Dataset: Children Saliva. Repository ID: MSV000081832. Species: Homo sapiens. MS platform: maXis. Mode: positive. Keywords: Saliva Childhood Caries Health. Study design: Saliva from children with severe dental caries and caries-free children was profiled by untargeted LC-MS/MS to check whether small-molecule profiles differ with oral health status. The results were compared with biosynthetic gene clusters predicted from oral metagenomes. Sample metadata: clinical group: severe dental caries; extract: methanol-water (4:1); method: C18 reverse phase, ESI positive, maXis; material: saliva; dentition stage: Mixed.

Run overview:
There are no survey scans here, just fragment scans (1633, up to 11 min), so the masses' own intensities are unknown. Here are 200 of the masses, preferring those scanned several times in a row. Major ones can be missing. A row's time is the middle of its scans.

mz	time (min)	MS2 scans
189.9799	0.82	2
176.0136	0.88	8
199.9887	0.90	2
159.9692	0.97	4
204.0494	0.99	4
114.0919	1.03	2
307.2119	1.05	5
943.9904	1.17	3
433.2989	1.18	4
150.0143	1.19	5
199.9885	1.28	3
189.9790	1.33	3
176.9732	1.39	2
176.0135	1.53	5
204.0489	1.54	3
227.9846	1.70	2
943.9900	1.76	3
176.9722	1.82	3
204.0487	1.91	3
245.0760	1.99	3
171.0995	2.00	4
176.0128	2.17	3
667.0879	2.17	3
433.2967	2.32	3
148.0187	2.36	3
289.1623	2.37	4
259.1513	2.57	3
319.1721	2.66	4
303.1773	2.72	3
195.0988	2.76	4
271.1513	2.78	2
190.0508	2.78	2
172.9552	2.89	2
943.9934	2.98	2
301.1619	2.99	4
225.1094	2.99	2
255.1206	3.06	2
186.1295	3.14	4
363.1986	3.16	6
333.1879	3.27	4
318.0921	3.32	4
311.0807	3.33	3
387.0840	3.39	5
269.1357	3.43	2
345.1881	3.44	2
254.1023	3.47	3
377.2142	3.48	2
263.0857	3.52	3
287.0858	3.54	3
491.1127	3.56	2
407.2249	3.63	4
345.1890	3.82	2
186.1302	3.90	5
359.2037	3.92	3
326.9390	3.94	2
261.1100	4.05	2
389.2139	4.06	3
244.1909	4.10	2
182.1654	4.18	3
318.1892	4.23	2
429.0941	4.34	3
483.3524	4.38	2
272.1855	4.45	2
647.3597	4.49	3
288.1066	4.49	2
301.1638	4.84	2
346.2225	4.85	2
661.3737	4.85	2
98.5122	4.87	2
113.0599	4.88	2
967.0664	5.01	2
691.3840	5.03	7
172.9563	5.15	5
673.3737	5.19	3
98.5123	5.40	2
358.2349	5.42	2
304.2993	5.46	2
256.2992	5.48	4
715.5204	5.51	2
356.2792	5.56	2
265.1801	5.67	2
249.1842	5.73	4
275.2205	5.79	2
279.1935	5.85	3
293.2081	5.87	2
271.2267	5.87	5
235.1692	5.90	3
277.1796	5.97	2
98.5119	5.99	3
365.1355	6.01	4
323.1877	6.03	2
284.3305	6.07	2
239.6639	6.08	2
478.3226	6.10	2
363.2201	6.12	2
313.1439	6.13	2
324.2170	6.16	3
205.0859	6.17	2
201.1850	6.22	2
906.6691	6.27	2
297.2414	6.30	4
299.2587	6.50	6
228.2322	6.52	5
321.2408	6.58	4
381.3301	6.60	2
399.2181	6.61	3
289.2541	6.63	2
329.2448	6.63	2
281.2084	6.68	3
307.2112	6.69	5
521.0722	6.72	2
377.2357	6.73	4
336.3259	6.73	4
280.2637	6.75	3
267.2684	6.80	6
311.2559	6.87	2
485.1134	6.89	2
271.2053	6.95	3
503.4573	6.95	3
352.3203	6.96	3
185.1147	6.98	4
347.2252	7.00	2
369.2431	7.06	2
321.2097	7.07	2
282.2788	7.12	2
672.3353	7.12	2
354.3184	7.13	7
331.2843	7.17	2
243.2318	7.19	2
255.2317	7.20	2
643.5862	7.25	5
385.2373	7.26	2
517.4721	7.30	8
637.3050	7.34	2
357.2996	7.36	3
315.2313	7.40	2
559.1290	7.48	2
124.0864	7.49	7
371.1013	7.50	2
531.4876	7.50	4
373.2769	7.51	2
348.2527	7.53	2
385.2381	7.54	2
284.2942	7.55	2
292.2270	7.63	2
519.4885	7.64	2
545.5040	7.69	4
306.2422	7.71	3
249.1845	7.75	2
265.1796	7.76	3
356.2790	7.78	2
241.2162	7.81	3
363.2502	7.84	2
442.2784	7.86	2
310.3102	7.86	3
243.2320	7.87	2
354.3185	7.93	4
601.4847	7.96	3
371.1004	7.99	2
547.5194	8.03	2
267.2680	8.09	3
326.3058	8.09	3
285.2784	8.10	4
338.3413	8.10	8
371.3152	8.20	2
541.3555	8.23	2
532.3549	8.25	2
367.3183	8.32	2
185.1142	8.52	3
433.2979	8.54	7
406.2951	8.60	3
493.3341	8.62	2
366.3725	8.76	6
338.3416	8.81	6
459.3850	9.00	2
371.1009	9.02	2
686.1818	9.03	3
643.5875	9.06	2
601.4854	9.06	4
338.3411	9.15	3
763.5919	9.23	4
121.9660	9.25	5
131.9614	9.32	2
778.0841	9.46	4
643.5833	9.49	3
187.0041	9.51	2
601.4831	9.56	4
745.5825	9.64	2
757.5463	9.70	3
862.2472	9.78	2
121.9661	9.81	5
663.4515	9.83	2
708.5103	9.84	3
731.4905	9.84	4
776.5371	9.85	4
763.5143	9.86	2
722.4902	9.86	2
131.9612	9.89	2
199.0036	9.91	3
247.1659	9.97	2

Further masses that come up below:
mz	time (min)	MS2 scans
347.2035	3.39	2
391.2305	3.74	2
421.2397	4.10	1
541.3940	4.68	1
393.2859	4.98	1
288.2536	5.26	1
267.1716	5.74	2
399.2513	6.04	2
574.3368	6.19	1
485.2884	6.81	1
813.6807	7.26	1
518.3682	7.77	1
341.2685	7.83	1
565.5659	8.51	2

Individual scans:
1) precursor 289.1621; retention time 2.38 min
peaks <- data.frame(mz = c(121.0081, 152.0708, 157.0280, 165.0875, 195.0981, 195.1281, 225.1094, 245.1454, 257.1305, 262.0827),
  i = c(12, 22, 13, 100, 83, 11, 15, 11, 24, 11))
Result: [M+H]+ of C10H20N6O4, probably COCN(CO)c1nc(N)nc(N(COC)COC)n1.
Candidates for C10H20N6O4 [M+H]+, with the chance of each: COCN(CO)c1nc(N)nc(N(COC)COC)n1: 0.72; something else: 0.28
Annotated peaks: 165.0875: C5H13N2O4+ (loss of C5H8N4); 195.0981: C7H11N6O+; 225.1094: C8H13N6O2+

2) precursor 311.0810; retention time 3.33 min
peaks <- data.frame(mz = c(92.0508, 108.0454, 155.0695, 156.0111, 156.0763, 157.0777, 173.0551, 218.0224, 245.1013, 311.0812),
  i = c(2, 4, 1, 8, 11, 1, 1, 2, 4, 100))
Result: Level 2: Sulfadimethoxine | C12H14N4O4S | [M+H]+ | COc1cc(NS(=O)(=O)c2ccc(N)cc2)nc(OC)n1.
Annotated peaks: 108.0454: C6H6NO+; 155.0695: C8H11O3+ (loss of C4H4N4OS); 156.0111: C6H6NO2S+ from *S(=O)(=O)c1ccc(N)cc1; 156.0763: C6H10N3O2+ from *Nc1cc(OC)nc(OC)n1; 173.0551: C6H9N2O4+ (loss of C6H6N2S); 218.0224: C6H8N3O4S+ from *S(=O)(=O)Nc1cc(OC)nc(OC)n1; 311.0812: precursor

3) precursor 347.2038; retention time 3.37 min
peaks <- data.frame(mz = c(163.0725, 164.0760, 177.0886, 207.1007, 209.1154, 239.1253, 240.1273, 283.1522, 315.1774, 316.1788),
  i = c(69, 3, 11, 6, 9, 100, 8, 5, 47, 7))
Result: Tentatively COCNc1nc(N(COC)COC)nc(N(COC)COC)n1 (C13H26N6O5, [M+H]+).
Candidates for C13H26N6O5 [M+H]+, with the chance of each: COCNc1nc(N(COC)COC)nc(N(COC)COC)n1: 0.68; something else: 0.32
Annotated peaks: 163.0725: C6H7N6+; 177.0886: C7H9N6+; 239.1253: C11H17N3O3+•; 283.1522: C11H19N6O3+; 315.1774: C12H23N6O4+ (loss of CH4O)

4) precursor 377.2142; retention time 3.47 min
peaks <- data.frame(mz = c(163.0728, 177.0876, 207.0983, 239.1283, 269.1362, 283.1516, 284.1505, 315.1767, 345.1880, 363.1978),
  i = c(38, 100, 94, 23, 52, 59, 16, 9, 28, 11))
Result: C14H28N6O6, [M+H]+: COCN(CO)c1nc(N(COC)COC)nc(N(COC)COC)n1 or an isomer (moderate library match).
Annotated peaks: 163.0728: C6H7N6+; 269.1362: C12H19N3O4+•; 283.1516: C11H19N6O3+

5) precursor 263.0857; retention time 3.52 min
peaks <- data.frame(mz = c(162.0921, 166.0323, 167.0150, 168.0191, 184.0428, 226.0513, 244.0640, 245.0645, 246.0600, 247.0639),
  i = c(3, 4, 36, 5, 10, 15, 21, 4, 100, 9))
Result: [M+NH4]+ of C10H12FNO3S, probably 4-(2-acetamidoethyl)benzenesulfonyl fluoride, CC(=O)NCCc1ccc(S(=O)(=O)F)cc1.
Candidates for C10H12FNO3S [M+NH4]+, with the chance of each: 4-(2-acetamidoethyl)benzenesulfonyl fluoride, CC(=O)NCCc1ccc(S(=O)(=O)F)cc1: 0.74; something else: 0.26
Annotated peaks: 167.0150: C8H7O2S+; 246.0600: C10H13FNO3S+ (loss of NH3)

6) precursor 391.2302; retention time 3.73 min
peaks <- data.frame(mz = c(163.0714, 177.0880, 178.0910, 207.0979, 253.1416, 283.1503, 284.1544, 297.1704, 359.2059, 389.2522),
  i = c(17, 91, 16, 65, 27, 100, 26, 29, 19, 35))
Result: Formula C15H30N6O6, ion [M+H]+. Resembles Hexa(methoxymethyl)melamine (COCN(COC)c1nc(N(COC)COC)nc(N(COC)COC)n1) but not peak for peak; possibly an isomer.
Annotated peaks: 359.2059: C14H27N6O5+ (loss of CH4O)

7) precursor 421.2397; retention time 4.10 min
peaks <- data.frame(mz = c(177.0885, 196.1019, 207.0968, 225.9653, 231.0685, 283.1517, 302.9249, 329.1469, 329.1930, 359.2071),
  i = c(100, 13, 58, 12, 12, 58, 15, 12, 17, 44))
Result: Tentatively COCOCN(COC)c1nc(N(COC)COC)nc(N(COC)COC)n1 (C16H32N6O7, [M+H]+). This scan alone may not settle the call.
Candidates for C16H32N6O7 [M+H]+, with the chance of each: COCOCN(COC)c1nc(N(COC)COC)nc(N(COC)COC)n1: 0.67; something else: 0.33
Annotated peaks: 177.0885: C7H9N6+; 207.0968: C7H15N2O5+; 329.1930: C13H25N6O4+ (loss of C3H8O3)

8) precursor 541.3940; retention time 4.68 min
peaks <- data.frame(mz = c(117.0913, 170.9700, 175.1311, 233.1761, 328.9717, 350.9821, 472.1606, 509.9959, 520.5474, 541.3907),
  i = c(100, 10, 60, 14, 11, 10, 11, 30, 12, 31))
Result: [M+H]+ of C27H56O10, probably PPG (9), CC(O)COC(C)COC(C)COC(C)COC(C)COC(C)COC(C)COC(C)COC(C)CO.

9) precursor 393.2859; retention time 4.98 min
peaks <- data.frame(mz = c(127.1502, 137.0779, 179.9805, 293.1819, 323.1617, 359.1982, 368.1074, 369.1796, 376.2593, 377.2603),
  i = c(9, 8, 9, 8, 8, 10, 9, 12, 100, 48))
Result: Tentatively CC(C)(C)C(=O)Nc1cc(NC(=O)C(C)(C)C)cc(NC(=O)C(C)(C)C)c1 (C21H33N3O3, [M+NH4]+). This scan alone may not settle the call.
Candidates for C21H33N3O3 [M+NH4]+, with the chance of each: CC(C)(C)C(=O)Nc1cc(NC(=O)C(C)(C)C)cc(NC(=O)C(C)(C)C)c1: 0.61; N-[3,5-bis(2-methylbutanoylamino)phenyl]-2-methylbutanamide, CCC(C)C(=O)Nc1cc(NC(=O)C(C)CC)cc(NC(=O)C(C)CC)c1: 0.04; something else: 0.35
Annotated peaks: 376.2593: C21H34N3O3+ (loss of NH3)

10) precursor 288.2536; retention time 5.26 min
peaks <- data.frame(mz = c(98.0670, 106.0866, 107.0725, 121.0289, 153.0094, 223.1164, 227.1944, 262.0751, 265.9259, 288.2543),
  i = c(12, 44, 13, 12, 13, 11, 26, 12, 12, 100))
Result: Tentatively Lauryl diethanolamide, CCCCCCCCCCCC(=O)N(CCO)CCO or a related isomer (C16H33NO3, [M+H]+).

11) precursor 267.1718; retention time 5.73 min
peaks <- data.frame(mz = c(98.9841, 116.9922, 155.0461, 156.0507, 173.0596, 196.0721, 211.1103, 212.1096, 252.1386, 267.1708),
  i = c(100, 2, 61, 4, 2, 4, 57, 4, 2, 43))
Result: [M+H]+ of C12H27O4P: Tributyl phosphate, CCCCOP(=O)(OCCCC)OCCCC. Likely class: Organic phosphoric acids and derivatives.
Candidates for C12H27O4P [M+H]+, with the chance of each: Tributyl phosphate, CCCCOP(=O)(OCCCC)OCCCC: 0.90; something else: 0.10
Annotated peaks: 98.9841: H4O4P+ (loss of C12H24); 155.0461: C4H12O4P+ (loss of C8H16); 211.1103: C8H20O4P+ from *OP(=O)(OCCCC)OCCCC; 267.1708: precursor

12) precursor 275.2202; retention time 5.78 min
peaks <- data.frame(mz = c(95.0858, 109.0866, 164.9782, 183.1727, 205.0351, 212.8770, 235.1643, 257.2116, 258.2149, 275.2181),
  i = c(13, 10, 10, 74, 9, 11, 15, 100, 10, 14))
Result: Likely the lipid MG 12:0 (C15H30O4, [M+H]+).

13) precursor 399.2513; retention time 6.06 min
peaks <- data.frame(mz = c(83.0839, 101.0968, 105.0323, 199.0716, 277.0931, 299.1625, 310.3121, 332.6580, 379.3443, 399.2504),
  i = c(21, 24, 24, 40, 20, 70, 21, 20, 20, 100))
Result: Tentatively Tri(butoxyethyl)phosphate, CCCCOCCOP(=O)(OCCOCCCC)OCCOCCCC (C18H39O7P, [M+H]+).

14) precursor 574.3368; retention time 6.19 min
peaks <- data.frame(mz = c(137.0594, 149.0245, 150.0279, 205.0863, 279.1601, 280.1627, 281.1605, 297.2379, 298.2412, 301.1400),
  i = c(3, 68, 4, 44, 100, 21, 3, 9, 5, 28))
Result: Tentatively Dibutyl phthalate, CCCCOC(=O)c1ccccc1C(=O)OCCCC or a related isomer (C16H22O4, [2M+NH4]+). Another ion of the same compound would help confirm this.
Annotated peaks: 205.0863: C12H13O3+; 279.1601: C16H23O4+

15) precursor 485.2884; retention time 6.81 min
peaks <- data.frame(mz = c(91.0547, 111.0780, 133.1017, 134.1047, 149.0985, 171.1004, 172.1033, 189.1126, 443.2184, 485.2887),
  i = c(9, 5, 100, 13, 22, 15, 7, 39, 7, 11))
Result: [M+H]+ of C29H40O6, probably CCCc1ccc(C2OC(C(O)CO)C3OC(c4ccc(CCC)cc4)OC(CCC)C3O2)cc1. This scan alone may not settle the call.
Candidates for C29H40O6 [M+H]+, with the chance of each: CCCc1ccc(C2OC(C(O)CO)C3OC(c4ccc(CCC)cc4)OC(CCC)C3O2)cc1: 0.77; something else: 0.23
Annotated peaks: 91.0547: C7H7+ benzyl/tropylium; 133.1017: C10H13+; 171.1004: C9H15O3+; 189.1126: C9H17O4+; 485.2887: precursor

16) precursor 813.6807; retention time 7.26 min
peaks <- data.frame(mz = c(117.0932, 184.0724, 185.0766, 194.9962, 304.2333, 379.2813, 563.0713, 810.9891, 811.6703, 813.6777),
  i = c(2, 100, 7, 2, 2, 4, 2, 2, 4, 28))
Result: Level 3: SM 42:2;O2 | C47H93N2O6P | [M+H]+. Only the total of carbons and double bonds is known.
Annotated peaks: 184.0724: C5H15NO4P+

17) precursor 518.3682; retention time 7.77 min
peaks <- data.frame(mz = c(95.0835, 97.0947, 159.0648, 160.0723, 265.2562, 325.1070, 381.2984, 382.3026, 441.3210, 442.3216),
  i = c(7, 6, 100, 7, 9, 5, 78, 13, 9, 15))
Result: Tentatively 2,3-diacetyloxypropyl 12-acetyloxyoctadecanoate, CCCCCCC(CCCCCCCCCCC(=O)OCC(COC(C)=O)OC(C)=O)OC(C)=O or a related isomer (C27H48O8, [M+NH4]+). This scan alone may not settle the call.
Candidates for C27H48O8 [M+NH4]+, with the chance of each: 2,3-diacetyloxypropyl 12-acetyloxyoctadecanoate, CCCCCCC(CCCCCCCCCCC(=O)OCC(COC(C)=O)OC(C)=O)OC(C)=O: 0.35; 1,3-diacetyloxypropan-2-yl 12-acetyloxyoctadecanoate, CCCCCCC(CCCCCCCCCCC(=O)OC(COC(C)=O)COC(C)=O)OC(C)=O: 0.06; 2,3-diacetyloxypropyl 10-acetyloxyoctadecanoate, CCCCCCCCC(CCCCCCCCC(=O)OCC(COC(C)=O)OC(C)=O)OC(C)=O: 0.03; something else: 0.56
Annotated peaks: 159.0648: C7H11O4+; 381.2984: C23H41O4+ (loss of C4H11NO4); 441.3210: C25H45O6+ (loss of C2H7NO2)

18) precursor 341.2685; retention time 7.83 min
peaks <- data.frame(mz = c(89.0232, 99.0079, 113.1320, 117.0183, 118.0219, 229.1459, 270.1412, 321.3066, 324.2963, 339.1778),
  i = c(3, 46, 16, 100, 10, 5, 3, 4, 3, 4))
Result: [M+H]+ of C20H36O4, probably Bis(2-ethylhexyl), CCCCC(CC)COC(=O)C=CC(=O)OCC(CC)CCCC.
Candidates for C20H36O4 [M+H]+, with the chance of each: Bis(2-ethylhexyl), CCCCC(CC)COC(=O)C=CC(=O)OCC(CC)CCCC: 0.76; something else: 0.24
Annotated peaks: 99.0079: C4H3O3+; 113.1320: C8H17+ from *CC(CC)CCCC; 117.0183: C4H5O4+

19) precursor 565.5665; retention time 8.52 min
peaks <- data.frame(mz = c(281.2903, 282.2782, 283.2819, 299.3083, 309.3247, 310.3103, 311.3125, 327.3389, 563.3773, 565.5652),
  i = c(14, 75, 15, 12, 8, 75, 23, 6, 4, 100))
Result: [M+H]+ of C36H72N2O2; probably N-[2-(hexadecanoylamino)ethyl]octadecanamide, CCCCCCCCCCCCCCCCCC(=O)NCCNC(=O)CCCCCCCCCCCCCCC or a near isomer. This scan alone may not settle the call.
Annotated peaks: 282.2782: C18H36NO+; 309.3247: C20H41N2+; 310.3103: C20H40NO+; 327.3389: C20H43N2O+; 565.5652: precursor

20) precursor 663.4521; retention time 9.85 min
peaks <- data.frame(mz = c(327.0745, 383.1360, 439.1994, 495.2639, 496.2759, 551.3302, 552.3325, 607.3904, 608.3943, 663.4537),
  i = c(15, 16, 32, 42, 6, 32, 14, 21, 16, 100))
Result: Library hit: Tris(2,4-di-tert-butylphenyl)phosphate; C42H63O4P; [M+H]+; CC(C)(C)c1ccc(OP(=O)(Oc2ccc(C(C)(C)C)cc2C(C)(C)C)Oc2ccc(C(C)(C)C)cc2C(C)(C)C)c(C(C)(C)C)c1.
Annotated peaks: 495.2639: C30H40O4P+ (loss of C12H24); 496.2759: C30H41O4P+•; 551.3302: C34H48O4P+ (loss of C8H16); 607.3904: C38H56O4P+ (loss of C4H8); 608.3943: C38H57O4P+•; 663.4537: precursor

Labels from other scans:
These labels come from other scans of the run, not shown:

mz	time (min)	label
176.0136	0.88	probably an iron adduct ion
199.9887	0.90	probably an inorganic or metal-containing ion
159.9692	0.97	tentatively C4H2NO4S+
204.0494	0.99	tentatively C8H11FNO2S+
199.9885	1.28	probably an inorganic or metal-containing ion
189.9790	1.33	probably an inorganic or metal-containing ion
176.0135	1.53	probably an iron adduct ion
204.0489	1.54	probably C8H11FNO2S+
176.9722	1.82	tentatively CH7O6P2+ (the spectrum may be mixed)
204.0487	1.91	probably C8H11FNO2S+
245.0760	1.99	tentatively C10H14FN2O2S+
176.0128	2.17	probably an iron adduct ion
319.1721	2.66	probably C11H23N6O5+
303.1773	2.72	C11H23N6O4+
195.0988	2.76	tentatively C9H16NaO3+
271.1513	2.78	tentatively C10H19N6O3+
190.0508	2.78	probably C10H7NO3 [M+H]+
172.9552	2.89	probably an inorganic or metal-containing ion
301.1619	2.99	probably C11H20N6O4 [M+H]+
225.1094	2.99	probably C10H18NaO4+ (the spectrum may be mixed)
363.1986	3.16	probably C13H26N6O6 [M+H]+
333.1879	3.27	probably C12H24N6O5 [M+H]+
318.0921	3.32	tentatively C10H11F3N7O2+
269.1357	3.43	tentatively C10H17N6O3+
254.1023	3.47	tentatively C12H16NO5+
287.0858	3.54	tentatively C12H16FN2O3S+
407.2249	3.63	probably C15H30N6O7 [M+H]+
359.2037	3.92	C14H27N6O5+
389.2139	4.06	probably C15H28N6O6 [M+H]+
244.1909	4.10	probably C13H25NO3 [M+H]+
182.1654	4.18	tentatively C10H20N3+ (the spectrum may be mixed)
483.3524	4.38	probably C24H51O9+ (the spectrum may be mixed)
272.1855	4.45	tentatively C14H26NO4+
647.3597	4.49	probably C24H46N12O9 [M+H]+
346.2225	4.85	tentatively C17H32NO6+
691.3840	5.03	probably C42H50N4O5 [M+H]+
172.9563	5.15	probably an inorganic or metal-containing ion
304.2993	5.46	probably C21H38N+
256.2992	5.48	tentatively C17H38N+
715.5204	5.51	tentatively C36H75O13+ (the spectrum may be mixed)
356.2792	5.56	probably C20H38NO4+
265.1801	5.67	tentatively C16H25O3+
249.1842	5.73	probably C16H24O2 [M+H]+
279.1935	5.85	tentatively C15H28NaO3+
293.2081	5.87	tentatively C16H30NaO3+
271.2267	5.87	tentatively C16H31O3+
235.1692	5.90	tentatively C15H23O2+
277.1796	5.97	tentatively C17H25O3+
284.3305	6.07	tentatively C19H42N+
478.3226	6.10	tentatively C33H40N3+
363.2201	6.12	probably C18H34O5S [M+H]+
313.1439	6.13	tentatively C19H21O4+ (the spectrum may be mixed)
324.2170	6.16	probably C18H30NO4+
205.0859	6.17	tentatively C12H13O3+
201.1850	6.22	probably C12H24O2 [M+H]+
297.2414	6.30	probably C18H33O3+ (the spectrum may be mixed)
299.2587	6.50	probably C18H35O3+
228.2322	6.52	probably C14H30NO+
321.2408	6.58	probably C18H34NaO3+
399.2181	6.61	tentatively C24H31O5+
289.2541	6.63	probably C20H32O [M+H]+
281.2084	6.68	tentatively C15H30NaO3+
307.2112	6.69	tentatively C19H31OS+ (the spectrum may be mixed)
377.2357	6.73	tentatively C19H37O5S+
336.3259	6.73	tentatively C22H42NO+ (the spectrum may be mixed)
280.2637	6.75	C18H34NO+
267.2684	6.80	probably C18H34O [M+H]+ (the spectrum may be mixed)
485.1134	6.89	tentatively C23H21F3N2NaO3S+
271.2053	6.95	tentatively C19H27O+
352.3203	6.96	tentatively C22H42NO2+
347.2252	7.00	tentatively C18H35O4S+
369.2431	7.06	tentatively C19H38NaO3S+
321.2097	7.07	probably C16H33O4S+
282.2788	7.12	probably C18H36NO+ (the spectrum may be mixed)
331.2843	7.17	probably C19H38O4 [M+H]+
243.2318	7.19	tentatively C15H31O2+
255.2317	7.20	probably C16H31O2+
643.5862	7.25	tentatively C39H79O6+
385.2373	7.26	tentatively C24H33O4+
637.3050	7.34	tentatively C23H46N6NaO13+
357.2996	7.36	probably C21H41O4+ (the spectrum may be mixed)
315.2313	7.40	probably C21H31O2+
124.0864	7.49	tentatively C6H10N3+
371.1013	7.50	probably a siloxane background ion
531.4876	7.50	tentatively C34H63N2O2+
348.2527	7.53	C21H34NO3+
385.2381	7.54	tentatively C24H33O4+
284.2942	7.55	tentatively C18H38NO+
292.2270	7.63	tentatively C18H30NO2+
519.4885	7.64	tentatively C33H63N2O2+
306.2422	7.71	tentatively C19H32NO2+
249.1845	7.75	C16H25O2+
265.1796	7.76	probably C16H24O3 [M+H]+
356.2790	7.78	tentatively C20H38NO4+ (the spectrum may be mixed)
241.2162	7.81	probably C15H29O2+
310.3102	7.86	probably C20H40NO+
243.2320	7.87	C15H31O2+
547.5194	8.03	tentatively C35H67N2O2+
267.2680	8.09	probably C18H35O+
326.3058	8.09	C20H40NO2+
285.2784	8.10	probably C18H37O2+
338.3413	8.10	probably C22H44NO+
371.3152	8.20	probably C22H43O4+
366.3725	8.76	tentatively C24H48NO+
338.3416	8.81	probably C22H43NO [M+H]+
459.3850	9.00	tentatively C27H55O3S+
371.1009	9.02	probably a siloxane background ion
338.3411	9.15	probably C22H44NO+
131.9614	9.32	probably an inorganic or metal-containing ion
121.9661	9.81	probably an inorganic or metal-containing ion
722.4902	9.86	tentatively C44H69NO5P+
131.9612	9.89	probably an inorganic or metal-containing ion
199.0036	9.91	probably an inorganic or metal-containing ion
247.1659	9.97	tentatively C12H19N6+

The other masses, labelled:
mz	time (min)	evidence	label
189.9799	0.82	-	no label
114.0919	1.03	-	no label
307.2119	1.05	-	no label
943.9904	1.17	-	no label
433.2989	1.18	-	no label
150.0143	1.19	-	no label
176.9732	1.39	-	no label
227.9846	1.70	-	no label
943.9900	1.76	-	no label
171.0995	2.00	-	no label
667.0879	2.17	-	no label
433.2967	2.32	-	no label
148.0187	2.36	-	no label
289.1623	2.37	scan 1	likely COCN(CO)c1nc(N)nc(N(COC)COC)n1, C10H20N6O4 [M+H]+, usually a lab contaminant
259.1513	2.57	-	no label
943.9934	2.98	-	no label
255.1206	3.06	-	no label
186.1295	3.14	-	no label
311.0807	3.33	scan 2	putatively Sulfadimethoxine, C12H14N4O4S [M+H]+, often an added standard
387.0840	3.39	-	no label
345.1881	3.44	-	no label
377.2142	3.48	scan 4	tentatively COCN(CO)c1nc(N(COC)COC)nc(N(COC)COC)n1 or an isomer, C14H28N6O6 [M+H]+, usually a lab contaminant
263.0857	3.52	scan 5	likely 4-(2-acetamidoethyl)benzenesulfonyl fluoride, C10H12FNO3S [M+NH4]+
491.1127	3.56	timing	probably [2M+H]+ of the molecule that gives 263.0857 (likely 4-(2-acetamidoethyl)benzenesulfonyl fluoride)
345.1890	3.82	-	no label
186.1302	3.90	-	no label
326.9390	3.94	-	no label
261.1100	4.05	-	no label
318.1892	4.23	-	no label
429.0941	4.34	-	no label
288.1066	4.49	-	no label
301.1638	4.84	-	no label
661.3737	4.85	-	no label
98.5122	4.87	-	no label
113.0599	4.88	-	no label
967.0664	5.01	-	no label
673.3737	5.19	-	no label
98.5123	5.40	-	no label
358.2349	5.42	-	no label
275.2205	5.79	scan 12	likely MG 12:0, C15H30O4 [M+H]+
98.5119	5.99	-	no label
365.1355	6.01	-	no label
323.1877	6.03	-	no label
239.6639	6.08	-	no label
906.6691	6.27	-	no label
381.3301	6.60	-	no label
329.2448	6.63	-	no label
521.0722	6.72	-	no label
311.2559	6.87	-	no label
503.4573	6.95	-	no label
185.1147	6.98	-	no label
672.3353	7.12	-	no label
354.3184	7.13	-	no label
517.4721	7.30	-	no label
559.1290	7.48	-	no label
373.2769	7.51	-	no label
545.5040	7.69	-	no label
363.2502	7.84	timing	probably [M+Na]+ of the molecule that gives 341.2685 (likely Bis(2-ethylhexyl)), usually a lab contaminant
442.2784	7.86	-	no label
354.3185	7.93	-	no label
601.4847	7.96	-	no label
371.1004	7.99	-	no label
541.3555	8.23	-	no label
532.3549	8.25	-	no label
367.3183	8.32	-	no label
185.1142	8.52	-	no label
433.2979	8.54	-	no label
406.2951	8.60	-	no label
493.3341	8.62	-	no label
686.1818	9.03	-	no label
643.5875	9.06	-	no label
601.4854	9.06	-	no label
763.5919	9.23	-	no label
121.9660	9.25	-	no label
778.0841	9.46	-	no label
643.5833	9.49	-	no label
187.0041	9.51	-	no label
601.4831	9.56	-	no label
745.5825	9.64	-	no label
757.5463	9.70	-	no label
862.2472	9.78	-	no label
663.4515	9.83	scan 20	putatively Tris(2,4-di-tert-butylphenyl)phosphate, C42H63O4P [M+H]+, usually a lab contaminant
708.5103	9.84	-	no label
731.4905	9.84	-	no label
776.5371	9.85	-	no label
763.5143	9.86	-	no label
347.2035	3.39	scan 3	tentatively COCNc1nc(N(COC)COC)nc(N(COC)COC)n1, C13H26N6O5 [M+H]+, usually a lab contaminant
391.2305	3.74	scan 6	tentatively Hexa(methoxymethyl)melamine or an isomer, C15H30N6O6 [M+H]+, usually a lab contaminant
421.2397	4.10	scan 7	tentatively COCOCN(COC)c1nc(N(COC)COC)nc(N(COC)COC)n1, C16H32N6O7 [M+H]+, usually a lab contaminant
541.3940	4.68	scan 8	likely PPG (9), C27H56O10 [M+H]+, usually a lab contaminant
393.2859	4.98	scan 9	tentatively CC(C)(C)C(=O)Nc1cc(NC(=O)C(C)(C)C)cc(NC(=O)C(C)(C)C)c1, C21H33N3O3 [M+NH4]+, usually a lab contaminant
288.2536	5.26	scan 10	tentatively Lauryl diethanolamide or an isomer, C16H33NO3 [M+H]+, usually a lab contaminant
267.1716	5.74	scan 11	Tributyl phosphate, C12H27O4P [M+H]+, usually a lab contaminant
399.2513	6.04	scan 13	tentatively Tri(butoxyethyl)phosphate, C18H39O7P [M+H]+, usually a lab contaminant
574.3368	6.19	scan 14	tentatively Dibutyl phthalate or an isomer, C16H22O4 [2M+NH4]+, usually a lab contaminant
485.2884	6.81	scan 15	likely CCCc1ccc(C2OC(C(O)CO)C3OC(c4ccc(CCC)cc4)OC(CCC)C3O2)cc1, C29H40O6 [M+H]+
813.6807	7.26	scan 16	SM 42:2;O2, C47H93N2O6P [M+H]+
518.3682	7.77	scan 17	tentatively 2,3-diacetyloxypropyl 12-acetyloxyoctadecanoate or an isomer, C27H48O8 [M+NH4]+
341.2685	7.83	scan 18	likely Bis(2-ethylhexyl), C20H36O4 [M+H]+, usually a lab contaminant
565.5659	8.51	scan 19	likely N-[2-(hexadecanoylamino)ethyl]octadecanamide or an isomer, C36H72N2O2 [M+H]+, usually a lab contaminant

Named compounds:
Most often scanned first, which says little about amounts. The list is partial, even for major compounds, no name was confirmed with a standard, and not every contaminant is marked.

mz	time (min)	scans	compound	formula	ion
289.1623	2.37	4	likely COCN(CO)c1nc(N)nc(N(COC)COC)n1, usually a lab contaminant	C10H20N6O4	[M+H]+
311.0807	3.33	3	putatively Sulfadimethoxine, often an added standard	C12H14N4O4S	[M+H]+
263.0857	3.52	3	likely 4-(2-acetamidoethyl)benzenesulfonyl fluoride	C10H12FNO3S	[M+NH4]+
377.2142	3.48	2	tentatively COCN(CO)c1nc(N(COC)COC)nc(N(COC)COC)n1 or an isomer, usually a lab contaminant	C14H28N6O6	[M+H]+
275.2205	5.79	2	likely MG 12:0	C15H30O4	[M+H]+
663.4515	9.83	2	putatively Tris(2,4-di-tert-butylphenyl)phosphate, usually a lab contaminant	C42H63O4P	[M+H]+
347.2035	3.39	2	tentatively COCNc1nc(N(COC)COC)nc(N(COC)COC)n1, usually a lab contaminant	C13H26N6O5	[M+H]+
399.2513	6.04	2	tentatively Tri(butoxyethyl)phosphate, usually a lab contaminant	C18H39O7P	[M+H]+
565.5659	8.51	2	likely N-[2-(hexadecanoylamino)ethyl]octadecanamide or an isomer, usually a lab contaminant	C36H72N2O2	[M+H]+
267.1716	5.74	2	Tributyl phosphate, usually a lab contaminant	C12H27O4P	[M+H]+
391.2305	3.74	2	tentatively Hexa(methoxymethyl)melamine or an isomer, usually a lab contaminant	C15H30N6O6	[M+H]+
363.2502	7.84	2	likely Bis(2-ethylhexyl), usually a lab contaminant	C20H36O4	probably [M+Na]+
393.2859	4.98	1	tentatively CC(C)(C)C(=O)Nc1cc(NC(=O)C(C)(C)C)cc(NC(=O)C(C)(C)C)c1, usually a lab contaminant	C21H33N3O3	[M+NH4]+
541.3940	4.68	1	likely PPG (9), usually a lab contaminant	C27H56O10	[M+H]+
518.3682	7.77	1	tentatively 2,3-diacetyloxypropyl 12-acetyloxyoctadecanoate or an isomer	C27H48O8	[M+NH4]+
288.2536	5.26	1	tentatively Lauryl diethanolamide or an isomer, usually a lab contaminant	C16H33NO3	[M+H]+
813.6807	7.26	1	SM 42:2;O2	C47H93N2O6P	[M+H]+
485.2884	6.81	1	likely CCCc1ccc(C2OC(C(O)CO)C3OC(c4ccc(CCC)cc4)OC(CCC)C3O2)cc1	C29H40O6	[M+H]+
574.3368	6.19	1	tentatively Dibutyl phthalate or an isomer, usually a lab contaminant	C16H22O4	[2M+NH4]+
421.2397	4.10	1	tentatively COCOCN(COC)c1nc(N(COC)COC)nc(N(COC)COC)n1, usually a lab contaminant	C16H32N6O7	[M+H]+